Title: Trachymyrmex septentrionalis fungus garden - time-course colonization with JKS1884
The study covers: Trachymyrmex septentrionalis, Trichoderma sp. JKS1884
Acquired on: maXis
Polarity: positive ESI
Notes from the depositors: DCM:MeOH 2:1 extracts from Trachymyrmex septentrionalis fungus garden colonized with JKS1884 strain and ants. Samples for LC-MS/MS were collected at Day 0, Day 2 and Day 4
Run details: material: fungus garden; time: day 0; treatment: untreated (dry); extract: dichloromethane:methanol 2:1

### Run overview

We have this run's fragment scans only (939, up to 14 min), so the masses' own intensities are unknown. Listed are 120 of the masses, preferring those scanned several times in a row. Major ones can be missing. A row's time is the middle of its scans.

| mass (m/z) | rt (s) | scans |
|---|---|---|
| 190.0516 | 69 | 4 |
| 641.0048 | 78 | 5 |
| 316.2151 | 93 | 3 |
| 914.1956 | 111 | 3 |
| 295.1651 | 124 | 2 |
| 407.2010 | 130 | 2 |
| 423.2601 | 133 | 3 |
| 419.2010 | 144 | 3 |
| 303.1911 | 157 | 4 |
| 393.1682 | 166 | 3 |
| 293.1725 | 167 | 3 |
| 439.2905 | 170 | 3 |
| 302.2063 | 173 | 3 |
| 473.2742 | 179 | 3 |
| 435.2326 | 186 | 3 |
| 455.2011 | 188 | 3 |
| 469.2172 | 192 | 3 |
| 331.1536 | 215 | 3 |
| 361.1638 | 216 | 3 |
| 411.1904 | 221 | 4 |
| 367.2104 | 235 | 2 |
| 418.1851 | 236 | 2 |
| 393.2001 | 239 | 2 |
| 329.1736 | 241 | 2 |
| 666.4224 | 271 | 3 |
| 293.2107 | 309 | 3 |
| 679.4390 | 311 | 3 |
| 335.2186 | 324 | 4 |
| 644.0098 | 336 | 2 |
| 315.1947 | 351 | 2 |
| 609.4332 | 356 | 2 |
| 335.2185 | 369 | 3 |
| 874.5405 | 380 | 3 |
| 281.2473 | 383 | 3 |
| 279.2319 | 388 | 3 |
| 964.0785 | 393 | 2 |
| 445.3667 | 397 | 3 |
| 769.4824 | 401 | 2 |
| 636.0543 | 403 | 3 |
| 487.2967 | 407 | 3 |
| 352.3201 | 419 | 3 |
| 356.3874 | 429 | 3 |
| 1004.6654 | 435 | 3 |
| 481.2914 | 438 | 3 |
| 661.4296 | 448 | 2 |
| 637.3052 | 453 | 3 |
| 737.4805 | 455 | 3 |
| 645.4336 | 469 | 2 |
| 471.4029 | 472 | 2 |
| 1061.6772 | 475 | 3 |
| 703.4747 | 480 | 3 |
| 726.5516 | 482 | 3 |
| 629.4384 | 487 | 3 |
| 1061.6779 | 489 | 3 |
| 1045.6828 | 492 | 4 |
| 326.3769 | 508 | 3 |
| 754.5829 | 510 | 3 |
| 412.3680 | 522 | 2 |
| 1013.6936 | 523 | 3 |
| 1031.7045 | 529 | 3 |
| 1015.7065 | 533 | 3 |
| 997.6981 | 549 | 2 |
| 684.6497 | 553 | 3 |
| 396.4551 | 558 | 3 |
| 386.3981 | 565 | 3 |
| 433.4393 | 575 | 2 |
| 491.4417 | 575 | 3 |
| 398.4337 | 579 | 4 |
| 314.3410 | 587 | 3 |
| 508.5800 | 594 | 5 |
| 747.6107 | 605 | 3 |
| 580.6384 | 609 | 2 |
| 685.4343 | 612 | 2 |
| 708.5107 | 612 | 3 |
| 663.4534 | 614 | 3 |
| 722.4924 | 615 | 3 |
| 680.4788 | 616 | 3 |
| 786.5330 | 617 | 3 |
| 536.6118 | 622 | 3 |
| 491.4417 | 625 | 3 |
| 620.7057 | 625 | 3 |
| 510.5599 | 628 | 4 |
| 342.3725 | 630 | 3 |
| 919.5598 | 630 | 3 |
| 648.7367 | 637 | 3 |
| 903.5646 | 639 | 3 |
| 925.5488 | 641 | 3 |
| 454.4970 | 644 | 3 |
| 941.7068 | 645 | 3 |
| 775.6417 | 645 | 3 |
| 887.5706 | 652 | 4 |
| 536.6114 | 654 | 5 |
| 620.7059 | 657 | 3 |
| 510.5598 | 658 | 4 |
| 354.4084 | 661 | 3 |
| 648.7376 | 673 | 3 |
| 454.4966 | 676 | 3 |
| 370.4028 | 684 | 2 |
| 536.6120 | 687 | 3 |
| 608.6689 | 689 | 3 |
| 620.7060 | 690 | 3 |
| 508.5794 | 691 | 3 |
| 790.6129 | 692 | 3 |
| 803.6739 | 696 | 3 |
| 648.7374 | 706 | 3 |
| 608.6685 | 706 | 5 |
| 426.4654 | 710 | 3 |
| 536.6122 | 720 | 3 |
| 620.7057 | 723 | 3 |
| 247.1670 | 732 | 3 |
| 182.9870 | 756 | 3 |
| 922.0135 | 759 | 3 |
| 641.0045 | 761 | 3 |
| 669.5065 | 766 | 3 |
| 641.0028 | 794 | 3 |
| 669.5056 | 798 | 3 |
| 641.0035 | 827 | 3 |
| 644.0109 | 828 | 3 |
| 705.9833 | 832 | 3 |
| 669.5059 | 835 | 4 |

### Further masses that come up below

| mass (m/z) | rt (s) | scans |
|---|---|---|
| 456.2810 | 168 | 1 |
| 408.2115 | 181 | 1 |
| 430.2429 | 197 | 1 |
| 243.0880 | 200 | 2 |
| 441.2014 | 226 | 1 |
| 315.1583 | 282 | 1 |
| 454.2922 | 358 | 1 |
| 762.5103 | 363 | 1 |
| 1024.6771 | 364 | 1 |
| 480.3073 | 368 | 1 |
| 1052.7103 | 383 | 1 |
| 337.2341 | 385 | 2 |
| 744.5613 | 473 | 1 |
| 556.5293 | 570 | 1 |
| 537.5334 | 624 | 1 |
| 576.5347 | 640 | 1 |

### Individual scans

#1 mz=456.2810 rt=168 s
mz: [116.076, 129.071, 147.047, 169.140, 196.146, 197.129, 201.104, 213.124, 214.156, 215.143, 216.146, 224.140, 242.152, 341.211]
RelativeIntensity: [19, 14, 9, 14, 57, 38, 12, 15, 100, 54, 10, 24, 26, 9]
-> [M+H]+ of C21H37N5O6; a weak lead is Gln-Leu-Val-Pro, CC(C)CC(NC(=O)C(N)CCC(N)=O)C(=O)NC(C(=O)N1CCCC1C(=O)O)C(C)C or something close to it. Confidence 0.50.
Peaks:
242.152 = C11H20N3O3+
224.140 = C11H18N3O2+
214.156 = C10H20N3O2+
213.124 = C10H17N2O3+
201.104 = C12H13N2O+
197.129 = C10H17N2O2+
196.146 = C10H18N3O+
129.071 = C10H9+
Ranked candidates for C21H37N5O6 [M+H]+:
0.23 Gln-Leu-Val-Pro, CC(C)CC(NC(=O)C(N)CCC(N)=O)C(=O)NC(C(=O)N1CCCC1C(=O)O)C(C)C
0.06 CCC(C)C(NC(=O)C(N)CCC(N)=O)C(=O)NC(C(=O)N1CCCC1C(=O)O)C(C)C (in silico)
0.71 other

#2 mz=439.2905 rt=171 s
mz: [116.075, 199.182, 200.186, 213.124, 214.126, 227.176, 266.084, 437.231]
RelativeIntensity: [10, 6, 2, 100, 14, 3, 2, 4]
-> [M+H]+ of C22H38N4O5; a weak lead is CCC(C)C(N)C(=O)NC(CC(C)C)C(=O)N1CCCC1C(=O)N1CCCC1C(=O)O or something close to it. Confidence 0.51.
Peaks:
213.124 = C10H17N2O3+
199.182 = C11H23N2O+
Ranked candidates for C22H38N4O5 [M+H]+:
0.15 CCC(C)C(N)C(=O)NC(CC(C)C)C(=O)N1CCCC1C(=O)N1CCCC1C(=O)O
0.06 CCC(C)C(NC(=O)C(N)CC(C)C)C(=O)N1CCCC1C(=O)N1CCCC1C(=O)O (in silico)
0.05 CC(C)CC(N)C(=O)NC(CC(C)C)C(=O)N1CCCC1C(=O)N1CCCC1C(=O)O (in silico)
0.04 CCC(C)C(N)C(=O)NC(C(=O)N1CCCC1C(=O)N1CCCC1C(=O)O)C(C)CC (in silico)
0.70 other

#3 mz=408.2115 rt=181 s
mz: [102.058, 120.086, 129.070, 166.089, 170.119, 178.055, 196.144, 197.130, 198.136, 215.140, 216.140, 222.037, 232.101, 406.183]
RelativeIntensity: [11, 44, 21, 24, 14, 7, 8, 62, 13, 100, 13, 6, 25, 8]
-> [M+H]+ of C20H29N3O6; a weak lead is Glu-Ile-Phe, CCC(C)C(NC(=O)C(N)CCC(=O)O)C(=O)NC(Cc1ccccc1)C(=O)O or something close to it. Confidence 0.52.
Peaks:
216.140 = C14H18NO+
215.140 = C10H19N2O3+
197.130 = C10H17N2O2+
170.119 = C9H16NO2+
129.070 = C10H9+
Ranked candidates for C20H29N3O6 [M+H]+:
0.23 Glu-Ile-Phe, CCC(C)C(NC(=O)C(N)CCC(=O)O)C(=O)NC(Cc1ccccc1)C(=O)O
0.05 Glu-Leu-Phe, CC(C)CC(NC(=O)C(N)CCC(=O)O)C(=O)NC(Cc1ccccc1)C(=O)O
0.72 other

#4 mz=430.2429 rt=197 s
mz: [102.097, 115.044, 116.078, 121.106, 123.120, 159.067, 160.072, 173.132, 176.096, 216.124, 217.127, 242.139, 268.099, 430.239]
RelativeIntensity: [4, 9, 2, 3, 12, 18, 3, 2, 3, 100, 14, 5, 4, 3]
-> Tentatively COC(=O)CCC(=O)OCCN1C(C)(C)CC(OC(=O)CCC(=O)OC)CC1(C)C (C21H35NO8, [M+H]+). A better scan would help confirm this. Confidence 0.57.
Peaks:
242.139 = C12H20NO4+
216.124 = C10H18NO4+
159.067 = C7H11O4+
Ranked candidates for C21H35NO8 [M+H]+:
0.57 COC(=O)CCC(=O)OCCN1C(C)(C)CC(OC(=O)CCC(=O)OC)CC1(C)C
0.43 other

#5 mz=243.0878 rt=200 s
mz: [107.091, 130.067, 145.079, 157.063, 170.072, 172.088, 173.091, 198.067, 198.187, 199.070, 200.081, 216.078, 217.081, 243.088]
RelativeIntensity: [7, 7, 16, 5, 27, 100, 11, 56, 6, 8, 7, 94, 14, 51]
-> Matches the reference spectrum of lumichrome. Formula C12H10N4O2, ion [M+H]+, structure Cc1cc2nc3nc(O)nc(O)c3nc2cc1C.
Peaks:
243.088 = C12H11N4O2+ precursor
216.078 = C11H10N3O2+ (HCN lost)
200.081 = C11H10N3O+ (HNCO lost)
198.067 = C11H8N3O+ (CH3NO lost)
172.088 = C10H10N3+ (C2HNO2 lost)
170.072 = C10H8N3+ (C2H3NO2 lost)
130.067 = C9H8N+

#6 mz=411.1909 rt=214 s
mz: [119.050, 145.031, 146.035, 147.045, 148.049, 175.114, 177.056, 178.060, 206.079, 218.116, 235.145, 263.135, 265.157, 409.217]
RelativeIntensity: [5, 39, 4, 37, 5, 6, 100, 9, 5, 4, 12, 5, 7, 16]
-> Likely COc1cc(C=CC(=O)NCCCCNC(=O)C=Cc2ccc(O)cc2)ccc1O (C23H26N2O5, [M+H]+). Confidence 0.75. Likely class: Cinnamic acids and derivatives.
Peaks:
265.157 = C14H21N2O3+
235.145 = C13H19N2O2+ (piece *NCCCCNC(=O)C=Cc1ccc(O)cc1)
177.056 = C10H9O3+ feruloyl acylium
147.045 = C9H7O2+ coumaroyl acylium
119.050 = C8H7O+ (piece *C=Cc1ccc(O)cc1)
Ranked candidates for C23H26N2O5 [M+H]+:
0.75 COc1cc(C=CC(=O)NCCCCNC(=O)C=Cc2ccc(O)cc2)ccc1O
0.25 other

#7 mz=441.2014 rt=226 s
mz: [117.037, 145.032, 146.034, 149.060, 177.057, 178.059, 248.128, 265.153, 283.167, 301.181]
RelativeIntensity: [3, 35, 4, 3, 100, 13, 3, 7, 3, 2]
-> C24H28N2O6, seen as [M+H]+; assigned to Diferuloyl putrescine, COc1cc(C=CC(=O)NCCCCNC(=O)C=Cc2ccc(O)c(OC)c2)ccc1O. Confidence 0.93. Likely class: Cinnamic acids and derivatives.
Peaks:
177.057 = C10H9O3+ feruloyl acylium
Ranked candidates for C24H28N2O6 [M+H]+:
0.93 Diferuloyl putrescine, COc1cc(C=CC(=O)NCCCCNC(=O)C=Cc2ccc(O)c(OC)c2)ccc1O
0.07 other

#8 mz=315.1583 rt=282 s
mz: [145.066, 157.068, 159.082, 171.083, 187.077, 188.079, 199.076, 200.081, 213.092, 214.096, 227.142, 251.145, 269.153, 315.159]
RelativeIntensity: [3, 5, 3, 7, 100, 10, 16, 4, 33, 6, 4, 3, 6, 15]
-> Tentatively CC(=O)c1ccc2c(c1)C(=O)CC1C(C)(C(=O)O)CCCC21C (C19H22O4, [M+H]+). Confidence 0.60.
Peaks:
315.159 = C19H23O4+ precursor
269.153 = C18H21O2+ (CH2O2 lost)
213.092 = C14H13O2+
199.076 = C13H11O2+
187.077 = C12H11O2+
Ranked candidates for C19H22O4 [M+H]+:
0.60 CC(=O)c1ccc2c(c1)C(=O)CC1C(C)(C(=O)O)CCCC21C
0.40 other

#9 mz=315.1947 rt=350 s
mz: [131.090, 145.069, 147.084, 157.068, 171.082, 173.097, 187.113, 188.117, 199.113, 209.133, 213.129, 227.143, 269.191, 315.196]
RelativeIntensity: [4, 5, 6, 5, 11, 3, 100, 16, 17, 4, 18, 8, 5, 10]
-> Neutral formula C20H26O3 ([M+H]+); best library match 1,4a-dimethyl-9-oxo-7-propan-2-yl-3,4,10,10a-tetrahydro-2H-phenanthrene-1-carboxylic acid, SMILES CC(C)c1ccc2c(c1)C(=O)CC1C(C)(C(=O)O)CCCC21C.
Peaks:
315.196 = C20H27O3+ precursor
269.191 = C19H25O+ (CH2O2 lost)
213.129 = C15H17O+
209.133 = C16H17+
199.113 = C14H15O+
187.113 = C13H15O+
173.097 = C12H13O+
171.082 = C12H11O+

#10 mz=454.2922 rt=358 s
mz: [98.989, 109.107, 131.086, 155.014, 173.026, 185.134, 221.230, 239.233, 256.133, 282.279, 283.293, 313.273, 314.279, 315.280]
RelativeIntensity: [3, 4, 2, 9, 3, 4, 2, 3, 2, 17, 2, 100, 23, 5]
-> lysophosphatidylethanolamine; LPE 16:0; C21H44NO7P; [M+H]+. The spectrum gives chain length, not branching or attachment site.
Peaks:
282.279 = C18H36NO+

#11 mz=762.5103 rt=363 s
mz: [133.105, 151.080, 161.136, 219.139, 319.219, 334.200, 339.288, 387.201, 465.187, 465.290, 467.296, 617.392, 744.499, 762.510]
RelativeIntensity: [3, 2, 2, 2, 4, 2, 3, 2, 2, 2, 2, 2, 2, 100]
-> [M+Na]+ of C37H69N7O8; a weak lead is Hypocrin NPDG A, CCCCCCCC(=O)NC(C)(C)C(=O)NCC(=O)NC(C(=O)NC(C)(C)C(=O)NCC(=O)NC(C(=O)NC(CO)CC(C)C)C(C)CC)C(C)C or something close to it. This ion alone may not settle the call. Confidence 0.51.
Peaks:
762.510 = C37H69N7NaO8+ precursor
744.499 = C37H67N7NaO7+ (H2O lost)
467.296 = C20H40N6NaO5+
465.187 = C18H28N5NaO8+•
319.219 = C22H27N2+
219.139 = C14H19O2+

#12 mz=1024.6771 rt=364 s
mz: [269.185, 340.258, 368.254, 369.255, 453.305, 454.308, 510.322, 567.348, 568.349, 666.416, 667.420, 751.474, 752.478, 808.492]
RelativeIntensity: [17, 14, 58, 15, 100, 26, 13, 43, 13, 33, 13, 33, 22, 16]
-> Likely Hypocrin NPDG D, CCCCCCCC(=O)NC(C)(C)C(=O)NCC(=O)NC(C(=O)NC(C)(C)C(=O)NCC(=O)NCC(=O)NC(C(=O)NC(C)(C)C(=O)NCC(=O)NC(C(=O)NC(CO)CC(C)C)C(C)C)C(C)C)C(C)C or a close isomer (C49H89N11O12, [M+H]+). Confidence 0.75.

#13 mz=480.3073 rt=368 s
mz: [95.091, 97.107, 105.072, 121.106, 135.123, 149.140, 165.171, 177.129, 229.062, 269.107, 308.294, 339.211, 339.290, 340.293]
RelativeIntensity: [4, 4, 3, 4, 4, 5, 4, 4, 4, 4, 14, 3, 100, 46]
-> Fragments are those of a lysophosphatidylethanolamine. Mass fits LPE 18:1, C23H46NO7P, as [M+H]+. The chain is known only by its carbons and double bonds.
Peaks:
339.290 = C21H39O3+

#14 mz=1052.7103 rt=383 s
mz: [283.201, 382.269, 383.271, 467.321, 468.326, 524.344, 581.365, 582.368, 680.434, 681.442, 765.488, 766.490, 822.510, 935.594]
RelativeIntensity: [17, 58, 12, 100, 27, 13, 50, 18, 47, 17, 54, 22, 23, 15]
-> [M+H]+ of C51H93N11O12; a weak lead is CCCCCCCC(=O)NC(C)(CC)C(=O)NCC(=O)NC(C(=O)NC(C)(C)C(=O)NCC(=O)NCC(=O)NC(C(=O)NC(C)(C)C(=O)NCC(=O)NC(C(=O)NC(CO)CC(C)C)C(C)CC)C(C)C)C(C)C or something close to it. Confidence 0.52.
Peaks:
935.594 = C45H79N10O11+
Ranked candidates for C51H93N11O12 [M+H]+:
0.31 CCCCCCCC(=O)NC(C)(CC)C(=O)NCC(=O)NC(C(=O)NC(C)(C)C(=O)NCC(=O)NCC(=O)NC(C(=O)NC(C)(C)C(=O)NCC(=O)NC(C(=O)NC(CO)CC(C)C)C(C)CC)C(C)C)C(C)C
0.04 Hypocrin NPDG G, CCCCCCCC(=O)NC(C)(C)C(=O)NCC(=O)NC(CC(C)C)C(=O)NC(C)(C)C(=O)NCC(=O)NCC(=O)NC(C(=O)NC(C)(C)C(=O)NCC(=O)NC(C(=O)NC(CO)CC(C)C)C(C)CC)C(C)C
0.65 other

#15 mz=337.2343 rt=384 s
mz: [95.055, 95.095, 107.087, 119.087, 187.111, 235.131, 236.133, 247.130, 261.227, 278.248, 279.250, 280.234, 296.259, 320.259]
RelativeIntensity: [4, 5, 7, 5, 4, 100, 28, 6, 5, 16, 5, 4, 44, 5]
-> Tentatively Dibutyl sebacate, CCCCOC(=O)CCCCCCCCC(=O)OCCCC (C18H34O4, [M+Na]+). Confidence 0.57.
Peaks:
235.131 = C12H20NaO3+
119.087 = C9H11+
Ranked candidates for C18H34O4 [M+Na]+:
0.57 Dibutyl sebacate, CCCCOC(=O)CCCCCCCCC(=O)OCCCC
0.43 other

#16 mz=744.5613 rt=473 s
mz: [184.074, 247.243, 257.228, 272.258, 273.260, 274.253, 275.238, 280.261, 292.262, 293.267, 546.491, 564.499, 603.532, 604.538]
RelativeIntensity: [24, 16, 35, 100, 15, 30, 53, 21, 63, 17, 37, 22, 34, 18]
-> Probably HexCer 35:2;O4, C41H77NO10, as [M+H]+. Confidence 0.90.
Peaks:
564.499 = C35H66NO4+
546.491 = C35H64NO3+
275.238 = C19H31O+
274.253 = C19H32N+
272.258 = C16H34NO2+
257.228 = C19H29+
247.243 = C18H31+

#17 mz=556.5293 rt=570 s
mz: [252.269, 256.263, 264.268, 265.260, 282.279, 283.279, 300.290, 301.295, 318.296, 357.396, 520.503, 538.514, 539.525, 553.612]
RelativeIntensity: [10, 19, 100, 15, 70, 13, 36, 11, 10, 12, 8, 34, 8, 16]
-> A weak lead: Cer 34:0;O3, C34H69NO4, [M+H]+. A better scan would help confirm this. Confidence 0.56.
Peaks:
300.290 = C18H38NO2+
282.279 = C18H36NO+
264.268 = C18H34N+
252.269 = C17H34N+

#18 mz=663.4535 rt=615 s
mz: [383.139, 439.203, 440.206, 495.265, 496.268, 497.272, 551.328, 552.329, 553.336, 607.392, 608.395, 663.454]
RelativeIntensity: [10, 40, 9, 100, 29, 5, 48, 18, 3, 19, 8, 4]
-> [M+H]+ of Tris(2,4-di-tert-butylphenyl)phosphate (C42H63O4P); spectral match. c1(C(C)(C)C)cc(C(C)(C)C)ccc1OP(=O)(Oc1ccc(C(C)(C)C)cc1C(C)(C)C)Oc1ccc(C(C)(C)C)cc1C(C)(C)C Regioisomers cannot be ruled out by MS2.
Peaks:
663.454 = C42H64O4P+ precursor
607.392 = C38H56O4P+ (C4H8 lost)
551.328 = C34H48O4P+
439.203 = C26H32O4P+

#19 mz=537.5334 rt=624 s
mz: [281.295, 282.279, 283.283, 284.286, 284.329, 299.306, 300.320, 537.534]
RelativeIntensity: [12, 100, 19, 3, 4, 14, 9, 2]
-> [M+H]+ of C34H68N2O2; a weak lead is N-[2-(hexadecanoylamino)ethyl]hexadecanamide, CCCCCCCCCCCCCCCC(=O)NCCNC(=O)CCCCCCCCCCCCCCC or something close to it. Confidence 0.67.
Peaks:
537.534 = C34H69N2O2+ precursor
299.306 = C18H39N2O+
282.279 = C18H36NO+
281.295 = C18H37N2+

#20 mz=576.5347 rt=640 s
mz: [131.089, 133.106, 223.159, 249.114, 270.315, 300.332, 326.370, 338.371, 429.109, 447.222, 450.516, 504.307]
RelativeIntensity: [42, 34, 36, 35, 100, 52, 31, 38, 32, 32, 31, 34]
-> A weak lead: Cer 37:2;O3, C37H71NO4, [M+H-H2O]+.

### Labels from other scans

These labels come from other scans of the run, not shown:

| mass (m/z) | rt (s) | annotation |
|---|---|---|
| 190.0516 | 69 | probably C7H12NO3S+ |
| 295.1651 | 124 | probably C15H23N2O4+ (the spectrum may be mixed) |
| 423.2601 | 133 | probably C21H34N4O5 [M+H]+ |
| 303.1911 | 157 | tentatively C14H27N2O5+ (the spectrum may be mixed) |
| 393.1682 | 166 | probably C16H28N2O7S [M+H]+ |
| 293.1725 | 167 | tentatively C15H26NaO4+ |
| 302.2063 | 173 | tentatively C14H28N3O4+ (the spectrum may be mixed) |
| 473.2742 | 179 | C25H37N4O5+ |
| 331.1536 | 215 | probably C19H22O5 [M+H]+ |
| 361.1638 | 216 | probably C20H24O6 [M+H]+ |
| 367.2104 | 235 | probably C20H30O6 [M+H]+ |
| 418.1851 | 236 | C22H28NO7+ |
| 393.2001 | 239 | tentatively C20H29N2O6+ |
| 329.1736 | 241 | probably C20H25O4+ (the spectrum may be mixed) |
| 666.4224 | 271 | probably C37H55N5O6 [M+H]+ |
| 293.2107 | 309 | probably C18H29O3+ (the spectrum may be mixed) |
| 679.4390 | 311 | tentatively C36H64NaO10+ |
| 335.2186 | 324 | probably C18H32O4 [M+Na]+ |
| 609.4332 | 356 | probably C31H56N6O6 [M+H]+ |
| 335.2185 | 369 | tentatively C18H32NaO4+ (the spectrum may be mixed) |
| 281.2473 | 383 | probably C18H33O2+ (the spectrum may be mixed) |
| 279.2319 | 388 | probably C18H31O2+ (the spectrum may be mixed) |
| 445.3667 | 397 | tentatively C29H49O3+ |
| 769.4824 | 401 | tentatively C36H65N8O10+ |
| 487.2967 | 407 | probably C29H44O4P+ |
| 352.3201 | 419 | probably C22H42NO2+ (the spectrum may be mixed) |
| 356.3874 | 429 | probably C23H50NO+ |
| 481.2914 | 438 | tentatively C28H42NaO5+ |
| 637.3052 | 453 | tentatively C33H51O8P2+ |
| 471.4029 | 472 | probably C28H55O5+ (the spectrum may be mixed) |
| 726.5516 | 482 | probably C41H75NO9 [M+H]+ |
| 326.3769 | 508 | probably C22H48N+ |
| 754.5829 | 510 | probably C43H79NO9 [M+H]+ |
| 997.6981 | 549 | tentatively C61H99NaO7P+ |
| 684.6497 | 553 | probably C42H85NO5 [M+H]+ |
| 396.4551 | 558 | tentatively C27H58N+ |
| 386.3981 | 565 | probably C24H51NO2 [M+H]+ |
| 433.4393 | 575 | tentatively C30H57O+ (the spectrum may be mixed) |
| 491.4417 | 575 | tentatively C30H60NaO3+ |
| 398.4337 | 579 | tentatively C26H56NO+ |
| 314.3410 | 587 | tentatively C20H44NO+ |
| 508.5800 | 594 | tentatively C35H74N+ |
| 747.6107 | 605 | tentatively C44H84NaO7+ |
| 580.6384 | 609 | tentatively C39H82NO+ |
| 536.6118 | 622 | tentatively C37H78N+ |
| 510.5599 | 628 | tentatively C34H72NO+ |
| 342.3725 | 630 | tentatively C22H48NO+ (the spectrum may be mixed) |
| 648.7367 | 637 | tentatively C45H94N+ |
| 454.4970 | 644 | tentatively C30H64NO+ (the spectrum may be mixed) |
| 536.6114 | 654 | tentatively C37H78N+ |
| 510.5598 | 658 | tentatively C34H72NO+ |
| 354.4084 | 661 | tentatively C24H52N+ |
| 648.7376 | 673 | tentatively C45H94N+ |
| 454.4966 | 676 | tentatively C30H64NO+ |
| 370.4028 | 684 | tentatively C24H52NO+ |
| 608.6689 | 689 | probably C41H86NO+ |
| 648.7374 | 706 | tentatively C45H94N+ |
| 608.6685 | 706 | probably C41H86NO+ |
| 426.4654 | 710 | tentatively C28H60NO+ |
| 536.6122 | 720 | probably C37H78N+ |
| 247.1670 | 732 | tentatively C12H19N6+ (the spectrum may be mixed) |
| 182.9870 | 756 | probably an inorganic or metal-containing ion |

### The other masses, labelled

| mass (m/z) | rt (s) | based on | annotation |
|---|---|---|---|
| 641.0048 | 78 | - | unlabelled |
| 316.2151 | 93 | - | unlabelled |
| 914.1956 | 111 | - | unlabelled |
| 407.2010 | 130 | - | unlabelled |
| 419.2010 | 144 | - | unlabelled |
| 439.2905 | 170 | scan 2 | tentatively CCC(C)C(N)C(=O)NC(CC(C)C)C(=O)N1CCCC1C(=O)N1CCCC1C(=O)O or an isomer, C22H38N4O5 [M+H]+ |
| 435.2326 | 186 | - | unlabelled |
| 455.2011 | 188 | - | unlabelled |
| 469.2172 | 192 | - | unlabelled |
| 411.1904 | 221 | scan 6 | likely COc1cc(C=CC(=O)NCCCCNC(=O)C=Cc2ccc(O)cc2)ccc1O, C23H26N2O5 [M+H]+ |
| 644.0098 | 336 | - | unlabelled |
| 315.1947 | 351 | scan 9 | putatively 1,4a-dimethyl-9-oxo-7-propan-2-yl-3,4,10,10a-tetrahydro-2H-phenanthrene-1-carboxylic acid, C20H26O3 [M+H]+ |
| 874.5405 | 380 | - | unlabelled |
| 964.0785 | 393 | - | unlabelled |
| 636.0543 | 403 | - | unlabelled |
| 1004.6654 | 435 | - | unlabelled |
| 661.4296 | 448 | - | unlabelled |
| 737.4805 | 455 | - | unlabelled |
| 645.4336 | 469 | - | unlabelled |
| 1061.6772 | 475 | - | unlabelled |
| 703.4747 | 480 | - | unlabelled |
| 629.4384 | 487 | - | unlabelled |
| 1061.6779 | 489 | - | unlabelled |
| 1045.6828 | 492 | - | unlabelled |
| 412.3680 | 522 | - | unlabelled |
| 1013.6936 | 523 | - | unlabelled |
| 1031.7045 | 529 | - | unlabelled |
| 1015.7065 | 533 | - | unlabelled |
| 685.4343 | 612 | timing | probably [M+Na]+ of the molecule that gives 663.4534 (putatively Tris(2,4-di-tert-butylphenyl)phosphate), usually a lab contaminant |
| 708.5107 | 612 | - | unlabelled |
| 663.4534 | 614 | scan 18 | putatively Tris(2,4-di-tert-butylphenyl)phosphate, C42H63O4P [M+H]+, usually a lab contaminant |
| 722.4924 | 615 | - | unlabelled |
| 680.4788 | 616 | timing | probably [M+NH4]+ of the molecule that gives 663.4534 (putatively Tris(2,4-di-tert-butylphenyl)phosphate), usually a lab contaminant |
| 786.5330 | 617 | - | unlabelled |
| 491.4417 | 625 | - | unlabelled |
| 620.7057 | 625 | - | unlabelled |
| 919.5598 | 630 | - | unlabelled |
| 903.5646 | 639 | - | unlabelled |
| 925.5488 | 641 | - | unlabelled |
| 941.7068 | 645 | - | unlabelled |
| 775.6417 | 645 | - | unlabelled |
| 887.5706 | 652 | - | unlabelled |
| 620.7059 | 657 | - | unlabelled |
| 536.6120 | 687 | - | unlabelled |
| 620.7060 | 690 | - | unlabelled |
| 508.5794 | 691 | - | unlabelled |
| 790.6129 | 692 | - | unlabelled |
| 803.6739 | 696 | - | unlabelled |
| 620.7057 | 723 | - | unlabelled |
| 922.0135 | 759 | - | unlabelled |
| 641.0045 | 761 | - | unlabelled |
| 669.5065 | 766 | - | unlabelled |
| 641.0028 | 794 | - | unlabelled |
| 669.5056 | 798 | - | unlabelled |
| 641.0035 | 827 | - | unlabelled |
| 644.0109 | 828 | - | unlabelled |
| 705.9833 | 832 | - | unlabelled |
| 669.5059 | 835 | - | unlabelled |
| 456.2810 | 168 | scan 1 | tentatively Gln-Leu-Val-Pro or an isomer, C21H37N5O6 [M+H]+ |
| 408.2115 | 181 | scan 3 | tentatively Glu-Ile-Phe or an isomer, C20H29N3O6 [M+H]+ |
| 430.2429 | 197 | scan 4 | tentatively COC(=O)CCC(=O)OCCN1C(C)(C)CC(OC(=O)CCC(=O)OC)CC1(C)C, C21H35NO8 [M+H]+, usually a lab contaminant |
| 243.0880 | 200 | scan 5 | putatively lumichrome, C12H10N4O2 [M+H]+ |
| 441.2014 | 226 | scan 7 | Diferuloyl putrescine, C24H28N2O6 [M+H]+ |
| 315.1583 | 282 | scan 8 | tentatively CC(=O)c1ccc2c(c1)C(=O)CC1C(C)(C(=O)O)CCCC21C, C19H22O4 [M+H]+ |
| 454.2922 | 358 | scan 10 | LPE 16:0, C21H44NO7P [M+H]+ |
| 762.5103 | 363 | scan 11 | tentatively Hypocrin NPDG A or an isomer, C37H69N7O8 [M+Na]+ |
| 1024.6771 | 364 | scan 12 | likely Hypocrin NPDG D or an isomer, C49H89N11O12 [M+H]+ |
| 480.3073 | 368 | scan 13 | LPE 18:1, C23H46NO7P [M+H]+ |
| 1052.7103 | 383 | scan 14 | tentatively CCCCCCCC(=O)NC(C)(CC)C(=O)NCC(=O)NC(C(=O)NC(C)(C)C(=O)NCC(=O)NCC(=O)NC(C(=O)NC(C)(C)C(=O)NCC(=O)NC(C(=O)NC(CO)CC(C)C)C(C)CC)C(C)C)C(C)C or an isomer, C51H93N11O12 [M+H]+ |
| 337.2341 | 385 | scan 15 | tentatively Dibutyl sebacate, C18H34O4 [M+Na]+, usually a lab contaminant |
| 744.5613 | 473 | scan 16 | likely HexCer 35:2;O4, C41H77NO10 [M+H]+ |
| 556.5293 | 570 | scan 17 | tentatively Cer 34:0;O3, C34H69NO4 [M+H]+ |
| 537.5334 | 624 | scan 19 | tentatively N-[2-(hexadecanoylamino)ethyl]hexadecanamide or an isomer, C34H68N2O2 [M+H]+, usually a lab contaminant |
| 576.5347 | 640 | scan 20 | tentatively Cer 37:2;O3, C37H71NO4 [M+H-H2O]+ |

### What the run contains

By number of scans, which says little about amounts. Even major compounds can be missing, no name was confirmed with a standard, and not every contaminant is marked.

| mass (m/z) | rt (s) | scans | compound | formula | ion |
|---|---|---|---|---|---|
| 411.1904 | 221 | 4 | likely COc1cc(C=CC(=O)NCCCCNC(=O)C=Cc2ccc(O)cc2)ccc1O | C23H26N2O5 | [M+H]+ |
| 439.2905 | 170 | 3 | tentatively CCC(C)C(N)C(=O)NC(CC(C)C)C(=O)N1CCCC1C(=O)N1CCCC1C(=O)O or an isomer | C22H38N4O5 | [M+H]+ |
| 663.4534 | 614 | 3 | putatively Tris(2,4-di-tert-butylphenyl)phosphate, usually a lab contaminant | C42H63O4P | [M+H]+ |
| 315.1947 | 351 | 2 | putatively 1,4a-dimethyl-9-oxo-7-propan-2-yl-3,4,10,10a-tetrahydro-2H-phenanthrene-1-carboxylic acid | C20H26O3 | [M+H]+ |
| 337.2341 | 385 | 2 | tentatively Dibutyl sebacate, usually a lab contaminant | C18H34O4 | [M+Na]+ |
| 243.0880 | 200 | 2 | putatively lumichrome | C12H10N4O2 | [M+H]+ |
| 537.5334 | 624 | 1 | tentatively N-[2-(hexadecanoylamino)ethyl]hexadecanamide or an isomer, usually a lab contaminant | C34H68N2O2 | [M+H]+ |
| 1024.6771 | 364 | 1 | likely Hypocrin NPDG D or an isomer | C49H89N11O12 | [M+H]+ |
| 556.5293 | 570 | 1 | tentatively Cer 34:0;O3 | C34H69NO4 | [M+H]+ |
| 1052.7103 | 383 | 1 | tentatively CCCCCCCC(=O)NC(C)(CC)C(=O)NCC(=O)NC(C(=O)NC(C)(C)C(=O)NCC(=O)NCC(=O)NC(C(=O)NC(C)(C)C(=O)NCC(=O)NC(C(=O)NC(CO)CC(C)C)C(C)CC)C(C)C)C(C)C or an isomer | C51H93N11O12 | [M+H]+ |
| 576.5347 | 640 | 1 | tentatively Cer 37:2;O3 | C37H71NO4 | [M+H-H2O]+ |
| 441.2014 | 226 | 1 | Diferuloyl putrescine | C24H28N2O6 | [M+H]+ |
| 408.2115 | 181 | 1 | tentatively Glu-Ile-Phe or an isomer | C20H29N3O6 | [M+H]+ |
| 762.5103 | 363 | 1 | tentatively Hypocrin NPDG A or an isomer | C37H69N7O8 | [M+Na]+ |
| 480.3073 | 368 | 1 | LPE 18:1 | C23H46NO7P | [M+H]+ |
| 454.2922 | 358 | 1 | LPE 16:0 | C21H44NO7P | [M+H]+ |
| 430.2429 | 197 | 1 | tentatively COC(=O)CCC(=O)OCCN1C(C)(C)CC(OC(=O)CCC(=O)OC)CC1(C)C, usually a lab contaminant | C21H35NO8 | [M+H]+ |
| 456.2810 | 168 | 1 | tentatively Gln-Leu-Val-Pro or an isomer | C21H37N5O6 | [M+H]+ |
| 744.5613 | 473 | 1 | likely HexCer 35:2;O4 | C41H77NO10 | [M+H]+ |
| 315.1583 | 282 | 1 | tentatively CC(=O)c1ccc2c(c1)C(=O)CC1C(C)(C(=O)O)CCCC21C | C19H22O4 | [M+H]+ |